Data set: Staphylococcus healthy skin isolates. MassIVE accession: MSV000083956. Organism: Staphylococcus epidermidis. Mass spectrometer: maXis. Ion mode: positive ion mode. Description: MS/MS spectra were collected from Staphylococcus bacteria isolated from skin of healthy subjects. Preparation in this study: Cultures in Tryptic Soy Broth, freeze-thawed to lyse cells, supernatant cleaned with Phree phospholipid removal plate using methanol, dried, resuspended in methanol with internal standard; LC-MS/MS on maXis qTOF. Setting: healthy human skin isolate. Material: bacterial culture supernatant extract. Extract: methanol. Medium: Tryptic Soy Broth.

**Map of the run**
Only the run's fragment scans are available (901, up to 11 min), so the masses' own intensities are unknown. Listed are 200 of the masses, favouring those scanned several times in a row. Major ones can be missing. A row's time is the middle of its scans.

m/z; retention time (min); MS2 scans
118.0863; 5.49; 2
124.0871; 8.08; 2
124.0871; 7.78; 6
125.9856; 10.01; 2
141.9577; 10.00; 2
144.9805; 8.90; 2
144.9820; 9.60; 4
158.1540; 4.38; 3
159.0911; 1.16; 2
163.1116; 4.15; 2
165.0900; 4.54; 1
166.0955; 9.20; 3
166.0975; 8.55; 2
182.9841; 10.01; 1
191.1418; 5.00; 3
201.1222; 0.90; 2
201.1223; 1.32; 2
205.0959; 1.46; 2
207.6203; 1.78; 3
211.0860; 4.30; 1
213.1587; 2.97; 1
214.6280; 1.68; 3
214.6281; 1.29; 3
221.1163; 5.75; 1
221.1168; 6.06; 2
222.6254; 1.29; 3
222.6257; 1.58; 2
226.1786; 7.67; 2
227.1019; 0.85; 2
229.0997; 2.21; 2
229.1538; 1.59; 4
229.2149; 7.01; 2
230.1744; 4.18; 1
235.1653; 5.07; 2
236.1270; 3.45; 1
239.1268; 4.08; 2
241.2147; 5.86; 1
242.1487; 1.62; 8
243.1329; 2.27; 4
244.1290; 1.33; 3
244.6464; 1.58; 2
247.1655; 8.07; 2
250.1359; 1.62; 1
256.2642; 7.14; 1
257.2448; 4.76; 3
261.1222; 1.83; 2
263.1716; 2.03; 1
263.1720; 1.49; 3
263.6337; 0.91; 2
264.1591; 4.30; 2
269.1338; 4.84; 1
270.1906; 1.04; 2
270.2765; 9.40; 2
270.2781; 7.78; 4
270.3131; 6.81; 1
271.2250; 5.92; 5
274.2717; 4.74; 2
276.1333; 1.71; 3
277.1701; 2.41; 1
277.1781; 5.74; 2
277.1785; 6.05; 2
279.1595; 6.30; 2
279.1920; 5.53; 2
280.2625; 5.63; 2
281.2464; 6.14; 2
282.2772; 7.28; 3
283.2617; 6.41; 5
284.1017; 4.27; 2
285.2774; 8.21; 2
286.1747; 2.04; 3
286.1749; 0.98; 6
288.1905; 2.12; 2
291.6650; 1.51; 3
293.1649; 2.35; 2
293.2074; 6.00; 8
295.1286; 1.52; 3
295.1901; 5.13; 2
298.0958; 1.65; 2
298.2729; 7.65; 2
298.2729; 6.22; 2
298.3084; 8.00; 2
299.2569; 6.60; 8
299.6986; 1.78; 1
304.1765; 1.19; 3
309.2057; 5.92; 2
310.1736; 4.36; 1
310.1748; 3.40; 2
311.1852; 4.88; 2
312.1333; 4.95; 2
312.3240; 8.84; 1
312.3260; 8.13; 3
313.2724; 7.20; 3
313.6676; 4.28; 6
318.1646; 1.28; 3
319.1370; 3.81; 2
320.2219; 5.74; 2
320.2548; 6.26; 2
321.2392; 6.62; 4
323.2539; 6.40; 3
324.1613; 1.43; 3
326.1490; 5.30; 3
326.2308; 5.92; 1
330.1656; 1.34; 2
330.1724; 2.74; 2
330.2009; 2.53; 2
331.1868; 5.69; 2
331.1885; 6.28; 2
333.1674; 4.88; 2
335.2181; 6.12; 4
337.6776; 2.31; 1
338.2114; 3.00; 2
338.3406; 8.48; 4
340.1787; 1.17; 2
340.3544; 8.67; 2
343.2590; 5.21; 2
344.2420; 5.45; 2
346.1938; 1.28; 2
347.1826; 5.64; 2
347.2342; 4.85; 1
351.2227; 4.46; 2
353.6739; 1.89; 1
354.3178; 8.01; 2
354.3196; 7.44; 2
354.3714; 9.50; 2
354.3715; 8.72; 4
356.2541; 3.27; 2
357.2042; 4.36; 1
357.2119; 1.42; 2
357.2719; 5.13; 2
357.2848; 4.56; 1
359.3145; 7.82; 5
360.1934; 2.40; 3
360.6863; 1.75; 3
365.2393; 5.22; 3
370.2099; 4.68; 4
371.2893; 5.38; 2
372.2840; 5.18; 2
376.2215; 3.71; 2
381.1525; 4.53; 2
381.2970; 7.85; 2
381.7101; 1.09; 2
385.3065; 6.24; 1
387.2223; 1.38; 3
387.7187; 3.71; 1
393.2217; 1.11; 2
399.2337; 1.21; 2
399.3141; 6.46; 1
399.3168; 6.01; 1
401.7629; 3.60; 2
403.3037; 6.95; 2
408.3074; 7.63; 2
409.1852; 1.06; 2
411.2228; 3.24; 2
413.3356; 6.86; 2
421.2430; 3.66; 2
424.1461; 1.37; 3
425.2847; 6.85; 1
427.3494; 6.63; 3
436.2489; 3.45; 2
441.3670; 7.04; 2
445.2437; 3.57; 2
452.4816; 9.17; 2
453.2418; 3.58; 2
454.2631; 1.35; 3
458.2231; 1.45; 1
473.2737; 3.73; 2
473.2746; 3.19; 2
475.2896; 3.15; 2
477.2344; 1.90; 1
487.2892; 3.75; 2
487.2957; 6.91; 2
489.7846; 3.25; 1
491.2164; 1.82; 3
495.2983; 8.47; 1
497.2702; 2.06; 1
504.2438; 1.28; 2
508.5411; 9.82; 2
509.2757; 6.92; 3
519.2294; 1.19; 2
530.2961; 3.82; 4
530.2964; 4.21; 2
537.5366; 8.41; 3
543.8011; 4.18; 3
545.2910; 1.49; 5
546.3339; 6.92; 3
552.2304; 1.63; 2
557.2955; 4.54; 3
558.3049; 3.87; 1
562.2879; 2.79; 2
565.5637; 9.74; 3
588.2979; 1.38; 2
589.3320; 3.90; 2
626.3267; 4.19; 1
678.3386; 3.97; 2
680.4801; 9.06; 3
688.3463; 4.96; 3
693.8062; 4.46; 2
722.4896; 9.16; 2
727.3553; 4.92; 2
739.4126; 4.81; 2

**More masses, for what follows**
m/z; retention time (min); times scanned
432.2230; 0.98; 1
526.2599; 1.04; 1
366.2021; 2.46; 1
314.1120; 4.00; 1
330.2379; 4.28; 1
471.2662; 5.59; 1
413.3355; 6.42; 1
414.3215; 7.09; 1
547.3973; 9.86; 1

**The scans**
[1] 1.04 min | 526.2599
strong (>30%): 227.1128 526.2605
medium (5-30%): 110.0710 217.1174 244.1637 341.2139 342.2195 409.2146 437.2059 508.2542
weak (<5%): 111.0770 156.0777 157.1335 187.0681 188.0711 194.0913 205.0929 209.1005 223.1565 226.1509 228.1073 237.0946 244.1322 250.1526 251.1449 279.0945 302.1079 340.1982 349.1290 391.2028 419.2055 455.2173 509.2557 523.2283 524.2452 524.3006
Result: Tentatively CC(C)CC(NC(=O)CNC(=O)C(N)CCC(=O)O)C(=O)NC(Cc1cnc[nH]1)C(=O)NC(C)C(=O)O or a related isomer (C22H35N7O8, [M+H]+). Likely class: Polypeptides.
Annotated peaks: 110.0710 C5H8N3+ | 157.1335 C8H17N2O+ | 188.0711 C11H10NO2+ | 194.0913 C9H12N3O2+ | 205.0929 C6H13N4O4+ | 226.1509 C6H20N5O4+ | 244.1637 C11H22N3O3+ | 391.2028 C17H31N2O8+ (loss of C5H5N5) | 419.2055 C19H27N6O5+ (loss of C3H9NO3) | 437.2059 C20H29N4O7+ (loss of C2H7N3O) | 455.2173 C20H31N4O8+ (loss of C2H5N3) | 508.2542 C22H34N7O7+ (loss of H2O) | 526.2605 precursor
Structure candidates for C22H35N7O8 [M+H]+, most likely first: CC(C)CC(NC(=O)CNC(=O)C(N)CCC(=O)O)C(=O)NC(Cc1cnc[nH]1)C(=O)NC(C)C(=O)O: 0.23 | CCC(C)C(NC(=O)CNC(=O)C(N)CCC(=O)O)C(=O)NC(Cc1cnc[nH]1)C(=O)NC(C)C(=O)O (in silico): 0.03 | not listed: 0.74

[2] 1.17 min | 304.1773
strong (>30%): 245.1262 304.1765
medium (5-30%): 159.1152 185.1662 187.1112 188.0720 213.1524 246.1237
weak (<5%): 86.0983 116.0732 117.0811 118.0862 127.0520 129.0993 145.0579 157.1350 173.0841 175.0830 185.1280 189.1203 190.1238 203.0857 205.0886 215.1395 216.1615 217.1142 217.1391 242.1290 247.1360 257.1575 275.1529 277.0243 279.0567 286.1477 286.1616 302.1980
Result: Tentatively N=C(N)NCCCC1NC(=O)C(Cc2ccccc2)NC1=O or a related isomer (C15H21N5O2, [M+H]+). A better scan would help confirm this.
Annotated peaks: 118.0862 C5H12NO2+ (loss of C10H10N4) | 157.1350 C8H17N2O+ (loss of C7H5N3O) | 159.1152 C12H15+ (loss of C3H7N5O2) | 185.1280 C9H17N2O2+ (loss of C6H5N3) | 188.0720 C11H10NO2+ (loss of C4H12N4) | 190.1238 C12H16NO+ (loss of C3H6N4O) | 242.1290 C14H16N3O+ (loss of CH6N2O) | 245.1262 C14H17N2O2+ (loss of CH5N3) | 246.1237 C13H16N3O2+ (loss of C2H6N2) | 275.1529 C14H19N4O2+ (loss of CH3N) | 304.1765 precursor

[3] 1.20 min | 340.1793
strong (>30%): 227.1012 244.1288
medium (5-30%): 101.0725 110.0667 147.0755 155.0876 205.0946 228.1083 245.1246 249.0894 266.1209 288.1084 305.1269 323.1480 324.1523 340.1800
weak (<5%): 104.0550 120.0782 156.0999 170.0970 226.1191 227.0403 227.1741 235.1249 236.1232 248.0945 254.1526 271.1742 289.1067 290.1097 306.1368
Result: Tentatively Alogliptin, Cn1c(=O)cc(N2CCCC(N)C2)n(Cc2ccccc2C#N)c1=O or a related isomer (C18H21N5O2, [M+H]+). A better scan would help confirm this.
Annotated peaks: 101.0725 C4H9N2O+ | 235.1249 C16H15N2+ (loss of C2H7N3O2) | 323.1480 C18H19N4O2+ (loss of NH3) | 340.1800 precursor
Structure candidates for C18H21N5O2 [M+H]+, most likely first: Alogliptin, Cn1c(=O)cc(N2CCCC(N)C2)n(Cc2ccccc2C#N)c1=O: 0.36 | not listed: 0.64

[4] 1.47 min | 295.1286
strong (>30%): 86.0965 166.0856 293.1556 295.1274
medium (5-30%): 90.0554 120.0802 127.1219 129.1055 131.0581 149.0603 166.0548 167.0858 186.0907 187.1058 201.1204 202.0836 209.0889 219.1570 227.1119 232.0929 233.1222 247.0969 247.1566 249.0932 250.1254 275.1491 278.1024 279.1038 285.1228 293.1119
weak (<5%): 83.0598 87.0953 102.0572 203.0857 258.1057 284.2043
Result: Tentatively Glutamylphenylalanine, NC(CCC(=O)NC(Cc1ccccc1)C(=O)O)C(=O)O (C14H18N2O5, [M+H]+). Likely class: Carboxylic acids and derivatives.
Annotated peaks: 83.0598 C4H7N2+ | 86.0965 C5H12N+ | 90.0554 C3H8NO2+ | 120.0802 C8H10N+ (loss of C6H9NO5) | 127.1219 C7H15N2+ (loss of C7H4O5) | 149.0603 C9H9O2+ (loss of C5H10N2O3) | 166.0856 C9H12NO2+ (loss of C5H7NO3) | 167.0858 C13H11+ | 186.0907 C12H12NO+ (loss of C2H7NO4) | 187.1058 C8H15N2O3+ (loss of C6H4O2) | 278.1024 C14H16NO5+ (loss of NH3) | 295.1274 precursor
Structure candidates for C14H18N2O5 [M+H]+, most likely first: Glutamylphenylalanine, NC(CCC(=O)NC(Cc1ccccc1)C(=O)O)C(=O)O: 0.58 | 4-amino-4-[(1-carboxy-2-phenylethyl)carbamoyl]butanoic acid, NC(CCC(=O)O)C(=O)NC(Cc1ccccc1)C(=O)O: 0.09 | CC(=O)NC(CO)C(=O)NC(Cc1ccccc1)C(=O)O: 0.06 | not listed: 0.27

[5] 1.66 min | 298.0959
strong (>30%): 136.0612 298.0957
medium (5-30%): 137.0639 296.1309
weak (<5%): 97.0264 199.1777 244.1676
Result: Tentatively 5'-methylthioadenosine, CSCC1OC(n2cnc3c(N)ncnc32)C(O)C1O or a related isomer (C11H15N5O3S, [M+H]+).
Annotated peaks: 136.0612 C5H6N5+ (loss of C6H10O3S) | 298.0957 precursor
Structure candidates for C11H15N5O3S [M+H]+, most likely first: 5'-methylthioadenosine, CSCC1OC(n2cnc3c(N)ncnc32)C(O)C1O: 0.29 | not listed: 0.71

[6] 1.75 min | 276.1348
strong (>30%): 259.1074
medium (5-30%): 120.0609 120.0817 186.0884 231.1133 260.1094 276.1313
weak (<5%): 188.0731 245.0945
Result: Tentatively Cyclo(S-Phe-S-Gln), NC(=O)CCC1NC(=O)C(Cc2ccccc2)NC1=O or a related isomer (C14H17N3O3, [M+H]+). Likely class: Carboxylic acids and derivatives.
Annotated peaks: 120.0817 C8H10N+ (loss of C6H8N2O3) | 186.0884 C7H12N3O3+ (loss of C7H6) | 231.1133 C13H15N2O2+ (loss of CH3NO) | 245.0945 C13H13N2O3+ (loss of CH5N) | 259.1074 C14H15N2O3+ (loss of NH3) | 276.1313 precursor

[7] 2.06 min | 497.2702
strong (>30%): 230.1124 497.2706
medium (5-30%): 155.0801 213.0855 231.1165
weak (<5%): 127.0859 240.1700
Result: Tentatively CCC(C)C(NC(=O)C1CCCN1C(=O)CN)C(=O)N1CCCC1C(=O)NC(CC(N)=O)C(=O)O or a related isomer (C22H36N6O7, [M+H]+). Likely class: Polypeptides.
Annotated peaks: 230.1124 C9H16N3O4+ | 497.2706 precursor

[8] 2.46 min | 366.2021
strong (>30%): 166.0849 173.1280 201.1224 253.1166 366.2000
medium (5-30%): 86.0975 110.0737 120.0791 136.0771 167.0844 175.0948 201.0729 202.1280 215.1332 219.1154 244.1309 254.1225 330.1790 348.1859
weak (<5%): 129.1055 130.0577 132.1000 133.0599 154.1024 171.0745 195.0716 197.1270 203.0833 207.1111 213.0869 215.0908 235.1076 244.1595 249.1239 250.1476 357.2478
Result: Tentatively Leu-Ser-Phe, CC(C)CC(N)C(=O)NC(CO)C(=O)NC(Cc1ccccc1)C(=O)O or a related isomer (C18H27N3O5, [M+H]+). Likely class: Polypeptides.
Annotated peaks: 86.0975 C5H12N+ | 120.0791 C8H10N+ | 133.0599 C4H9N2O3+ | 136.0771 C8H10NO+ | 166.0849 C9H12NO2+ | 167.0844 C13H11+ | 173.1280 C8H17N2O2+ (loss of C10H11NO3) | 201.1224 C9H17N2O3+ (loss of C9H11NO2) | 207.1111 C11H15N2O2+ (loss of C7H13NO3) | 219.1154 C17H15+ | 249.1239 C13H17N2O3+ (loss of C5H11NO2) | 253.1166 C12H17N2O4+ (loss of C6H11NO) | 330.1790 C18H24N3O3+ (loss of 2 H2O) | 366.2000 precursor
Structure candidates for C18H27N3O5 [M+H]+, most likely first: Leu-Ser-Phe, CC(C)CC(N)C(=O)NC(CO)C(=O)NC(Cc1ccccc1)C(=O)O: 0.31 | Ile-Ser-Phe, CCC(C)C(N)C(=O)NC(CO)C(=O)NC(Cc1ccccc1)C(=O)O: 0.10 | not listed: 0.59

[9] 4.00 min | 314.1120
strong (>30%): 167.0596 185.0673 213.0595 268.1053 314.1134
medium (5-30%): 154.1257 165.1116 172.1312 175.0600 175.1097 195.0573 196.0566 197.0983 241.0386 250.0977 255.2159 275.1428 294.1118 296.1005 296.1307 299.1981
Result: Tentatively CC(O)C(NC(=O)c1cc2c(cn1)[nH]c1ccccc12)C(=O)O (C16H15N3O4, [M+H]+).
Annotated peaks: 167.0596 C11H7N2+ (loss of C5H9NO4) | 195.0573 C12H7N2O+ (loss of C4H9NO3) | 250.0977 C15H12N3O+ (loss of CH2O2 + H2O) | 268.1053 C15H14N3O2+ (loss of CH2O2) | 296.1005 C16H14N3O3+ (loss of H2O) | 314.1134 precursor
Structure candidates for C16H15N3O4 [M+H]+, most likely first: CC(O)C(NC(=O)c1cc2c(cn1)[nH]c1ccccc12)C(=O)O: 0.58 | not listed: 0.42

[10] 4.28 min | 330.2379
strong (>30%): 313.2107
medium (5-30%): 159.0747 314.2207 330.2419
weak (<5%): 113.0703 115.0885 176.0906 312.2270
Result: Tentatively 5-(carbamoylamino)-2-(decanoylamino)pentanoic acid, CCCCCCCCCC(=O)NC(CCCNC(N)=O)C(=O)O or a related isomer (C16H31N3O4, [M+H]+). The candidate was generated in silico. Likely class: Carboxylic acids and derivatives.
Annotated peaks: 159.0747 C6H11N2O3+ (loss of C10H21NO) | 312.2270 C16H30N3O3+ (loss of H2O) | 313.2107 C16H29N2O4+ (loss of NH3) | 330.2419 precursor

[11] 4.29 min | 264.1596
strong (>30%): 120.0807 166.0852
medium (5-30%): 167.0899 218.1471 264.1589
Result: Tentatively Phe-C6:0, CCCCCC(=O)NC(Cc1ccccc1)C(=O)O (C15H21NO3, [M+H]+). Likely class: Carboxylic acids and derivatives.
Annotated peaks: 120.0807 C8H10N+ (loss of C7H12O3) | 166.0852 C9H12NO2+ (loss of C6H10O) | 264.1589 precursor
Structure candidates for C15H21NO3 [M+H]+, most likely first: Phe-C6:0, CCCCCC(=O)NC(Cc1ccccc1)C(=O)O: 0.64 | 2-(4-methylpentanoylamino)-3-phenylpropanoic acid, CC(C)CCC(=O)NC(Cc1ccccc1)C(=O)O: 0.07 | not listed: 0.29

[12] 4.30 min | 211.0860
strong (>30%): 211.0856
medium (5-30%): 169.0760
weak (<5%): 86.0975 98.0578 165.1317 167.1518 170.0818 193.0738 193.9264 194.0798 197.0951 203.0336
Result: Tentatively 1-acetyl beta carboline, CC(=O)c1nccc2c1[nH]c1ccccc12 (C13H10N2O, [M+H]+). A better scan would help confirm this.
Annotated peaks: 169.0760 C11H9N2+ (loss of C2H2O) | 193.0738 C13H9N2+ (loss of H2O) | 211.0856 precursor
Structure candidates for C13H10N2O [M+H]+, most likely first: 1-acetyl beta carboline, CC(=O)c1nccc2c1[nH]c1ccccc12: 0.66 | 1-perimidin-4-ylideneethanol, CC(O)=c1ccc2cccc3ncnc1c23: 0.06 | not listed: 0.28

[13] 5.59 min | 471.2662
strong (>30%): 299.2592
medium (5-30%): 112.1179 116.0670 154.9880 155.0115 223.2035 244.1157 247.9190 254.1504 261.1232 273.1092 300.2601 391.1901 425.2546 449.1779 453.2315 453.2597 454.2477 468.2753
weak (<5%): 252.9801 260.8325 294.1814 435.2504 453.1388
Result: A weak lead: LPG 15:0, C21H43O9P, [M+H]+.
Annotated peaks: 154.9880 C6H4O3P+ | 223.2035 C15H27O+ | 273.1092 C9H22O7P+ (loss of C12H22O2) | 299.2592 C18H35O3+ (loss of C3H9O6P) | 391.1901 C18H32O7P+ | 453.2597 C21H42O8P+ (loss of H2O)

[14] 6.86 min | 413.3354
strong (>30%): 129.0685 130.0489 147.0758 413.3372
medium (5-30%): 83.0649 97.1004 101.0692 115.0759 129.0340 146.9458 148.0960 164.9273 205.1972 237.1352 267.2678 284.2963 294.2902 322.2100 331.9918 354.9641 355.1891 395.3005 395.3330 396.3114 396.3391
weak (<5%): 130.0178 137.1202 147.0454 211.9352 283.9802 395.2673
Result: Likely N-Stearoyl glutamine, CCCCCCCCCCCCCCCCCC(=O)NC(CCC(N)=O)C(=O)O or a close isomer (C23H44N2O4, [M+H]+). Likely class: Carboxylic acids and derivatives.
Annotated peaks: 97.1004 C7H13+ | 101.0692 C4H9N2O+ | 115.0759 C6H11O2+ | 129.0340 C9H5O+ | 129.0685 C10H9+ | 130.0489 C5H8NO3+ | 147.0454 C9H7O2+ | 147.0758 C5H11N2O3+ | 148.0960 C6H14NO3+ | 205.1972 C15H25+ | 267.2678 C18H35O+ (loss of C5H10N2O3) | 284.2963 C18H38NO+ (loss of C5H7NO3) | 396.3114 C23H42NO4+ (loss of NH3) | 413.3372 precursor
Structure candidates for C23H44N2O4 [M+H]+, most likely first: N-Stearoyl glutamine, CCCCCCCCCCCCCCCCCC(=O)NC(CCC(N)=O)C(=O)O: 0.43 | 2-amino-5-(octadecanoylamino)-5-oxopentanoic acid, CCCCCCCCCCCCCCCCCC(=O)NC(=O)CCC(N)C(=O)O: 0.04 | not listed: 0.53

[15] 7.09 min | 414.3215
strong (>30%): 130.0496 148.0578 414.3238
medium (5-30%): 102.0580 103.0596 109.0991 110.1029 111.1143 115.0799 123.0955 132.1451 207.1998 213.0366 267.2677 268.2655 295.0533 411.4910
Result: Tentatively Glu-C18:0, CCCCCCCCCCCCCCCCCC(=O)NC(CCC(=O)O)C(=O)O or a related isomer (C23H43NO5, [M+H]+).

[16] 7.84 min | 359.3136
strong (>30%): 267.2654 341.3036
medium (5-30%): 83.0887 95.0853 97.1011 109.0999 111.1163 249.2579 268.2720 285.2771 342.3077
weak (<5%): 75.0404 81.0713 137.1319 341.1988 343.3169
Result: Probably MG 18:0, C21H42O4, as [M+H]+.
Annotated peaks: 95.0853 C7H11+ | 97.1011 C7H13+ | 109.0999 C8H13+ | 111.1163 C8H15+ | 249.2579 C18H33+ | 267.2654 C18H35O+ (loss of C3H8O3) | 285.2771 C18H37O2+ (loss of C3H6O2) | 341.3036 C21H41O3+ (loss of H2O)

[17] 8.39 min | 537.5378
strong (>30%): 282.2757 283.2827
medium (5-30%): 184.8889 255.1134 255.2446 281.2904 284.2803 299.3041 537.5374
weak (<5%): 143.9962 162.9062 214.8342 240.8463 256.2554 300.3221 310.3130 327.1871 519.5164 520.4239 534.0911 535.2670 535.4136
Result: Tentatively N-[2-(hexadecanoylamino)ethyl]hexadecanamide, CCCCCCCCCCCCCCCC(=O)NCCNC(=O)CCCCCCCCCCCCCCC or a related isomer (C34H68N2O2, [M+H]+). Likely class: Fatty Acyls.
Annotated peaks: 255.2446 C15H31N2O+ | 282.2757 C18H36NO+ | 299.3041 C18H39N2O+ | 310.3130 C20H40NO+ | 537.5374 precursor

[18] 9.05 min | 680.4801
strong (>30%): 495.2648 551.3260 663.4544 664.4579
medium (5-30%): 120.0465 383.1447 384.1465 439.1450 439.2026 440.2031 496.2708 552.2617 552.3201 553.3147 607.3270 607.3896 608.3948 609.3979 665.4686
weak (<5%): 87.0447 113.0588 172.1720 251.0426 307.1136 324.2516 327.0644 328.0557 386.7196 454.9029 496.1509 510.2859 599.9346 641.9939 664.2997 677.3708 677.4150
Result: [M+NH4]+ of C42H63O4P, probably Tris(2,4-di-tert-butylphenyl)phosphate, CC(C)(C)c1ccc(OP(=O)(Oc2ccc(C(C)(C)C)cc2C(C)(C)C)Oc2ccc(C(C)(C)C)cc2C(C)(C)C)c(C(C)(C)C)c1. Likely class: Organic phosphoric acids and derivatives.
Annotated peaks: 383.1447 C22H24O4P+ | 439.2026 C26H32O4P+ | 495.2648 C30H40O4P+ (loss of C12H27N) | 551.3260 C34H48O4P+ (loss of C8H19N) | 552.3201 C33H47NO4P+ (loss of C9H20) | 607.3896 C38H56O4P+ (loss of C4H11N) | 663.4544 C42H64O4P+ (loss of NH3)
Structure candidates for C42H63O4P [M+NH4]+, most likely first: Tris(2,4-di-tert-butylphenyl)phosphate, CC(C)(C)c1ccc(OP(=O)(Oc2ccc(C(C)(C)C)cc2C(C)(C)C)Oc2ccc(C(C)(C)C)cc2C(C)(C)C)c(C(C)(C)C)c1: 0.79 | not listed: 0.21

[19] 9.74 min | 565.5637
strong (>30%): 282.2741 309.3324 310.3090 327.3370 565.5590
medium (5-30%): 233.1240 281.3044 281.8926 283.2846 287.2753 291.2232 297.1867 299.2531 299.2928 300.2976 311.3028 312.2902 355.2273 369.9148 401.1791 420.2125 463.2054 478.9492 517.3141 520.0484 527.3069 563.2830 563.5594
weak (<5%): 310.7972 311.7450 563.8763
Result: Likely N-[2-(hexadecanoylamino)ethyl]octadecanamide, CCCCCCCCCCCCCCCCCC(=O)NCCNC(=O)CCCCCCCCCCCCCCC or a close isomer (C36H72N2O2, [M+H]+). Likely class: Fatty Acyls. A better scan would help confirm this.
Annotated peaks: 287.2753 C21H35+ | 299.2928 C19H39O2+ | 310.3090 C20H40NO+ | 311.3028 C19H39N2O+ | 312.2902 C19H38NO2+ | 327.3370 C20H43N2O+

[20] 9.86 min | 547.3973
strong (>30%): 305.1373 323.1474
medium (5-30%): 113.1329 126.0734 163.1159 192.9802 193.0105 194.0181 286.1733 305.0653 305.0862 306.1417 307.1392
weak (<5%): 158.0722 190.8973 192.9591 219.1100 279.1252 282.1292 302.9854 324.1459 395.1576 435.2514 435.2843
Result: Tentatively Tris(2-ethylhexyl)trimellitate, CCCCC(CC)COC(=O)c1ccc(C(=O)OCC(CC)CCCC)c(C(=O)OCC(CC)CCCC)c1 or a related isomer (C33H54O6, [M+H]+). A better scan would help confirm this.
Annotated peaks: 113.1329 C8H17+ | 305.1373 C17H21O5+ | 323.1474 C17H23O6+
Structure candidates for C33H54O6 [M+H]+, most likely first: Tris(2-ethylhexyl)trimellitate, CCCCC(CC)COC(=O)c1ccc(C(=O)OCC(CC)CCCC)c(C(=O)OCC(CC)CCCC)c1: 0.19 | trioctyl benzene-1,2,4-tricarboxylate, CCCCCCCCOC(=O)c1ccc(C(=O)OCCCCCCCC)c(C(=O)OCCCCCCCC)c1: 0.13 | CCCCCC(C)COC(=O)c1ccc(C(=O)OCCC(C)CCCC)c(C(=O)OCCCCC(C)CC)c1: 0.04 | tris(2-methylheptyl) benzene-1,2,4-tricarboxylate, CCCCCC(C)COC(=O)c1ccc(C(=O)OCC(C)CCCCC)c(C(=O)OCC(C)CCCCC)c1: 0.04 | not listed: 0.60

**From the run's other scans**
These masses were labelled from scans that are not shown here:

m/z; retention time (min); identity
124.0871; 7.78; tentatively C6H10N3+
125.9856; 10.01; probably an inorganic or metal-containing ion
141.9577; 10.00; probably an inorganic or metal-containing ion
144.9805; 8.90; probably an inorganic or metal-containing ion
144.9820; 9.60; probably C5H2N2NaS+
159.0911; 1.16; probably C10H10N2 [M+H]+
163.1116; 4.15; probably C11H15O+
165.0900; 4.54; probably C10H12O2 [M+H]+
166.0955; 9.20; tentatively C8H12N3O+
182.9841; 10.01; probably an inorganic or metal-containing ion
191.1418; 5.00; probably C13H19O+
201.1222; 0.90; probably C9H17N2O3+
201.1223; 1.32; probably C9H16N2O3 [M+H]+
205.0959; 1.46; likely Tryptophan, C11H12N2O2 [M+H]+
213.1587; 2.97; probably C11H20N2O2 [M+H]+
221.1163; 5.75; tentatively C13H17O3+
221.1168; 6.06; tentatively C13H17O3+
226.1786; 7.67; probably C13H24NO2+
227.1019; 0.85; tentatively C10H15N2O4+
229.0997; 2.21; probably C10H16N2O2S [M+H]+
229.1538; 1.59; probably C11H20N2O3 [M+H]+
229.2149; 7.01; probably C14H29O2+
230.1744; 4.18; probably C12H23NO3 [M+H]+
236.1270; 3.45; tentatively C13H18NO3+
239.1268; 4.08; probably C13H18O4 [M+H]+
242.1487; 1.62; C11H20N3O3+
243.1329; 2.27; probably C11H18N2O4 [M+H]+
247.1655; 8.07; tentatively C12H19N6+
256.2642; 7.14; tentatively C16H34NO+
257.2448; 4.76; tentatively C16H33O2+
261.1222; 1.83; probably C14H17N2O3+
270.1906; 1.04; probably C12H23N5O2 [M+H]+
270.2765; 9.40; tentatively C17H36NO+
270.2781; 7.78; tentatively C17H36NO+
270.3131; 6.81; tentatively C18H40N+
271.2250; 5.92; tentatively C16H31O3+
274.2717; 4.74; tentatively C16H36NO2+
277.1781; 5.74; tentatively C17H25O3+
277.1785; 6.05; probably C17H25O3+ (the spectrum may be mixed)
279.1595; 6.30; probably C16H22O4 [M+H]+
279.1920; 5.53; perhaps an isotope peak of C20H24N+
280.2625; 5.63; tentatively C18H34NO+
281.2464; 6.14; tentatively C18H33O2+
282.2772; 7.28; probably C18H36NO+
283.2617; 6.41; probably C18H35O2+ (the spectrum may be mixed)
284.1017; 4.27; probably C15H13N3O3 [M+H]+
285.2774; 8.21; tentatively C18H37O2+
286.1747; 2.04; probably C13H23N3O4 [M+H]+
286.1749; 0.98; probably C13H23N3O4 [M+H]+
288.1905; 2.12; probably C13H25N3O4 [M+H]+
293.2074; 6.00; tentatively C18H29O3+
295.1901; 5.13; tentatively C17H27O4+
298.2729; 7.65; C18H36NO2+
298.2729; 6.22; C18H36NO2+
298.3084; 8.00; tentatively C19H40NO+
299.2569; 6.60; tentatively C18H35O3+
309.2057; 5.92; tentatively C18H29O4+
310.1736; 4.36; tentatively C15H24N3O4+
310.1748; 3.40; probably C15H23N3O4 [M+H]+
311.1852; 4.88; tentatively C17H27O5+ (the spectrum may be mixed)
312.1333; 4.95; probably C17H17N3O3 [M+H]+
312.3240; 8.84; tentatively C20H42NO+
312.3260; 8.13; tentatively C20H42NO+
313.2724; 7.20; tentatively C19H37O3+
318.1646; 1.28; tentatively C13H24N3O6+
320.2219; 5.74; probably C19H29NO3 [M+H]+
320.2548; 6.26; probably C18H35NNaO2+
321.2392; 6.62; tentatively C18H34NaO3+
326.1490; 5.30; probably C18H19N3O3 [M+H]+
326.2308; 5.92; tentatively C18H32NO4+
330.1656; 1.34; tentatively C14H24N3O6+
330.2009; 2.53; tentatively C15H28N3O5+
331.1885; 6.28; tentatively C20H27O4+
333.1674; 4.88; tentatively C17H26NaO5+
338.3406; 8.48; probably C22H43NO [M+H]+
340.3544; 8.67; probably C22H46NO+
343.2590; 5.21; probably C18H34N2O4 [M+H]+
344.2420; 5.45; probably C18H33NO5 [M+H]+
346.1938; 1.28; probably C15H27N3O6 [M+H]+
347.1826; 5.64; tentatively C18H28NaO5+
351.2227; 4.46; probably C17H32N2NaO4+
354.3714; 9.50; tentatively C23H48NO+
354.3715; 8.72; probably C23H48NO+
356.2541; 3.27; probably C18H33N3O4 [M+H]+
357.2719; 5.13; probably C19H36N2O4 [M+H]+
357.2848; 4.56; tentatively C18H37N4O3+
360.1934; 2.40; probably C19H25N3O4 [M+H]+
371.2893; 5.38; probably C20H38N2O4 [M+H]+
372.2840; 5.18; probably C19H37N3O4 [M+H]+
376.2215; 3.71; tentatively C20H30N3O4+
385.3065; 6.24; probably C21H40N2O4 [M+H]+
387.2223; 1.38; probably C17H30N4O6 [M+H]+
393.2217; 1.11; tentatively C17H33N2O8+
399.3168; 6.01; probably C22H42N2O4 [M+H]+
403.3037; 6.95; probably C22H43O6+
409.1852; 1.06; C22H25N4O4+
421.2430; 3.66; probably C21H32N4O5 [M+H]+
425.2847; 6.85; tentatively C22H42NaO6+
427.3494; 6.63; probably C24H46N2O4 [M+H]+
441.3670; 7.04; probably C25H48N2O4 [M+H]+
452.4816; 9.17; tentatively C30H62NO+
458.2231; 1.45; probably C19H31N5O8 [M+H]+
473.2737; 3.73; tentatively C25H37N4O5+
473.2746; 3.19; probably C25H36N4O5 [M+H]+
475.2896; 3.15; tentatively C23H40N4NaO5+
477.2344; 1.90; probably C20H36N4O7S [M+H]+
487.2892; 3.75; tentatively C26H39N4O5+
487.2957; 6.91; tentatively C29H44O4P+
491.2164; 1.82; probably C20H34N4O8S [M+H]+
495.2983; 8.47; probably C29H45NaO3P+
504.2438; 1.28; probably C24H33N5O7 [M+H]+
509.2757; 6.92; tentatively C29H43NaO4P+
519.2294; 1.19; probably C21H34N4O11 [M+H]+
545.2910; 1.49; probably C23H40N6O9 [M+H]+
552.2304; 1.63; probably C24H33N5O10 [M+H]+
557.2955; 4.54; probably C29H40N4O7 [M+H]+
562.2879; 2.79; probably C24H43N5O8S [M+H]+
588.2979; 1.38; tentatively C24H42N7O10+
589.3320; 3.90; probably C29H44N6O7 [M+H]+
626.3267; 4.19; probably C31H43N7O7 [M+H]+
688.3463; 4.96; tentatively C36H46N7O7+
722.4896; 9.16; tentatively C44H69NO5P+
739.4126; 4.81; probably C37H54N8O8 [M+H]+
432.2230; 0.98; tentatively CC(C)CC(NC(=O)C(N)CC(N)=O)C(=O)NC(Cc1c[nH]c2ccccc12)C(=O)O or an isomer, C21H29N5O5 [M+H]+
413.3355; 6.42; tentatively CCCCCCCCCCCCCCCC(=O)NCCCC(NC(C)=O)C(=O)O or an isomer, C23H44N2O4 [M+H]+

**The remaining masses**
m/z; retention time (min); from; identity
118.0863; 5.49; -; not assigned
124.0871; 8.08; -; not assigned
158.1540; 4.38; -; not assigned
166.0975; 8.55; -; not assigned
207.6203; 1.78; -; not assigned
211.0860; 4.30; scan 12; tentatively 1-acetyl beta carboline, C13H10N2O [M+H]+
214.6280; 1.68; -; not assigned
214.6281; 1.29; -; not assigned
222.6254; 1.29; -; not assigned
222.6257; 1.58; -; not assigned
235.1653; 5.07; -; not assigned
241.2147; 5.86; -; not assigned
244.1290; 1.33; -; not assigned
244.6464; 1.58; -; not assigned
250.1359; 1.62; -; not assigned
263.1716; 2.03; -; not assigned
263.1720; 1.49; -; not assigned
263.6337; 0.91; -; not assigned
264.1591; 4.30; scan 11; tentatively Phe-C6:0, C15H21NO3 [M+H]+
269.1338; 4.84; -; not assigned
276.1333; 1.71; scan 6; tentatively Cyclo(S-Phe-S-Gln) or an isomer, C14H17N3O3 [M+H]+
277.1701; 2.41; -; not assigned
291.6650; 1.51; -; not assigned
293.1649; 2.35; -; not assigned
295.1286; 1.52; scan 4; tentatively Glutamylphenylalanine, C14H18N2O5 [M+H]+
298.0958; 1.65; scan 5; tentatively 5'-methylthioadenosine or an isomer, C11H15N5O3S [M+H]+
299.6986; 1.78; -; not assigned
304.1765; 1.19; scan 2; tentatively N=C(N)NCCCC1NC(=O)C(Cc2ccccc2)NC1=O or an isomer, C15H21N5O2 [M+H]+
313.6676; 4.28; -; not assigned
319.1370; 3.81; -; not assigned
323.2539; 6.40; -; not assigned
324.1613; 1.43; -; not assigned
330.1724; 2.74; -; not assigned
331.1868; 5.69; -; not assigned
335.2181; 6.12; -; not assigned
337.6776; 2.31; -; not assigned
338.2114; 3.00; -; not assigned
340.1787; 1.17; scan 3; tentatively Alogliptin or an isomer, C18H21N5O2 [M+H]+
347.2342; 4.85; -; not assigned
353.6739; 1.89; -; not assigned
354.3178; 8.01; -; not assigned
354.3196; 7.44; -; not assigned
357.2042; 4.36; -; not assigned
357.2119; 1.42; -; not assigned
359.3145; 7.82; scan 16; likely MG 18:0, C21H42O4 [M+H]+
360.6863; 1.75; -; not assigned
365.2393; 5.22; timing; probably [M+Na]+ of the molecule that gives 343.2590 (C18H34N2O4)
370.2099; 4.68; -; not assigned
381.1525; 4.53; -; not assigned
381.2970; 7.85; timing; probably [M+Na]+ of the molecule that gives 359.3145 (likely MG 18:0)
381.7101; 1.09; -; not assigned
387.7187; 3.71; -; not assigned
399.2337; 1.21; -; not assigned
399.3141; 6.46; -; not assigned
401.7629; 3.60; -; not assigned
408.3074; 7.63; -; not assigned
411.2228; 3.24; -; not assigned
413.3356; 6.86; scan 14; likely N-Stearoyl glutamine or an isomer, C23H44N2O4 [M+H]+
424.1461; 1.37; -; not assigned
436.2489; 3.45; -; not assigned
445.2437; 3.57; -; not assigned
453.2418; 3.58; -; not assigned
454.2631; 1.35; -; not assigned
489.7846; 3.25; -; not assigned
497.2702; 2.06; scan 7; tentatively CCC(C)C(NC(=O)C1CCCN1C(=O)CN)C(=O)N1CCCC1C(=O)NC(CC(N)=O)C(=O)O or an isomer, C22H36N6O7 [M+H]+
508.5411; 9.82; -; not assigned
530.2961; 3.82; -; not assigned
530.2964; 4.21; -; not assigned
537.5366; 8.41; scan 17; tentatively N-[2-(hexadecanoylamino)ethyl]hexadecanamide or an isomer, C34H68N2O2 [M+H]+, usually a lab contaminant
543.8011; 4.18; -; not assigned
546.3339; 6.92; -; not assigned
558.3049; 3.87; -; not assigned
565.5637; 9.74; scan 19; likely N-[2-(hexadecanoylamino)ethyl]octadecanamide or an isomer, C36H72N2O2 [M+H]+, usually a lab contaminant
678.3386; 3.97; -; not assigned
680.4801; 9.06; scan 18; likely Tris(2,4-di-tert-butylphenyl)phosphate, C42H63O4P [M+NH4]+, usually a lab contaminant
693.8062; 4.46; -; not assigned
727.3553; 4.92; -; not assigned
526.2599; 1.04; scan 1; tentatively CC(C)CC(NC(=O)CNC(=O)C(N)CCC(=O)O)C(=O)NC(Cc1cnc[nH]1)C(=O)NC(C)C(=O)O or an isomer, C22H35N7O8 [M+H]+
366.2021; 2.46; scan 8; tentatively Leu-Ser-Phe or an isomer, C18H27N3O5 [M+H]+
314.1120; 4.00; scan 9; tentatively CC(O)C(NC(=O)c1cc2c(cn1)[nH]c1ccccc12)C(=O)O, C16H15N3O4 [M+H]+
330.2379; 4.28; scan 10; tentatively 5-(carbamoylamino)-2-(decanoylamino)pentanoic acid or an isomer, C16H31N3O4 [M+H]+
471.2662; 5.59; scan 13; tentatively LPG 15:0, C21H43O9P [M+H]+
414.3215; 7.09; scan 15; tentatively Glu-C18:0 or an isomer, C23H43NO5 [M+H]+
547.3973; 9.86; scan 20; tentatively Tris(2-ethylhexyl)trimellitate or an isomer, C33H54O6 [M+H]+, usually a lab contaminant

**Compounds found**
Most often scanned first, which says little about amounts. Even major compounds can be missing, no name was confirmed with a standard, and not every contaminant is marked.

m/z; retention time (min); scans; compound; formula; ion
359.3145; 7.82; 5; likely MG 18:0; C21H42O4; [M+H]+
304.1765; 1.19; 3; tentatively N=C(N)NCCCC1NC(=O)C(Cc2ccccc2)NC1=O or an isomer; C15H21N5O2; [M+H]+
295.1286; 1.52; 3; tentatively Glutamylphenylalanine; C14H18N2O5; [M+H]+
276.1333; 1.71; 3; tentatively Cyclo(S-Phe-S-Gln) or an isomer; C14H17N3O3; [M+H]+
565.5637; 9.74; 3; likely N-[2-(hexadecanoylamino)ethyl]octadecanamide or an isomer, usually a lab contaminant; C36H72N2O2; [M+H]+
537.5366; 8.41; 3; tentatively N-[2-(hexadecanoylamino)ethyl]hexadecanamide or an isomer, usually a lab contaminant; C34H68N2O2; [M+H]+
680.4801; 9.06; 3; likely Tris(2,4-di-tert-butylphenyl)phosphate, usually a lab contaminant; C42H63O4P; [M+NH4]+
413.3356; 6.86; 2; likely N-Stearoyl glutamine or an isomer; C23H44N2O4; [M+H]+
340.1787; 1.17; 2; tentatively Alogliptin or an isomer; C18H21N5O2; [M+H]+
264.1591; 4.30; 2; tentatively Phe-C6:0; C15H21NO3; [M+H]+
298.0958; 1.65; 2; tentatively 5'-methylthioadenosine or an isomer; C11H15N5O3S; [M+H]+
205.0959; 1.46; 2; likely Tryptophan; C11H12N2O2; [M+H]+
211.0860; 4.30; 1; tentatively 1-acetyl beta carboline; C13H10N2O; [M+H]+
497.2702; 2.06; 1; tentatively CCC(C)C(NC(=O)C1CCCN1C(=O)CN)C(=O)N1CCCC1C(=O)NC(CC(N)=O)C(=O)O or an isomer; C22H36N6O7; [M+H]+
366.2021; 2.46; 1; tentatively Leu-Ser-Phe or an isomer; C18H27N3O5; [M+H]+
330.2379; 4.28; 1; tentatively 5-(carbamoylamino)-2-(decanoylamino)pentanoic acid or an isomer; C16H31N3O4; [M+H]+
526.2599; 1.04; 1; tentatively CC(C)CC(NC(=O)CNC(=O)C(N)CCC(=O)O)C(=O)NC(Cc1cnc[nH]1)C(=O)NC(C)C(=O)O or an isomer; C22H35N7O8; [M+H]+
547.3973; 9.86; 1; tentatively Tris(2-ethylhexyl)trimellitate or an isomer, usually a lab contaminant; C33H54O6; [M+H]+
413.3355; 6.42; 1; tentatively CCCCCCCCCCCCCCCC(=O)NCCCC(NC(C)=O)C(=O)O or an isomer; C23H44N2O4; [M+H]+
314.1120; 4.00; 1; tentatively CC(O)C(NC(=O)c1cc2c(cn1)[nH]c1ccccc12)C(=O)O; C16H15N3O4; [M+H]+
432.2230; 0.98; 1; tentatively CC(C)CC(NC(=O)C(N)CC(N)=O)C(=O)NC(Cc1c[nH]c2ccccc12)C(=O)O or an isomer; C21H29N5O5; [M+H]+
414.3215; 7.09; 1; tentatively Glu-C18:0 or an isomer; C23H43NO5; [M+H]+
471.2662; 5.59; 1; tentatively LPG 15:0; C21H43O9P; [M+H]+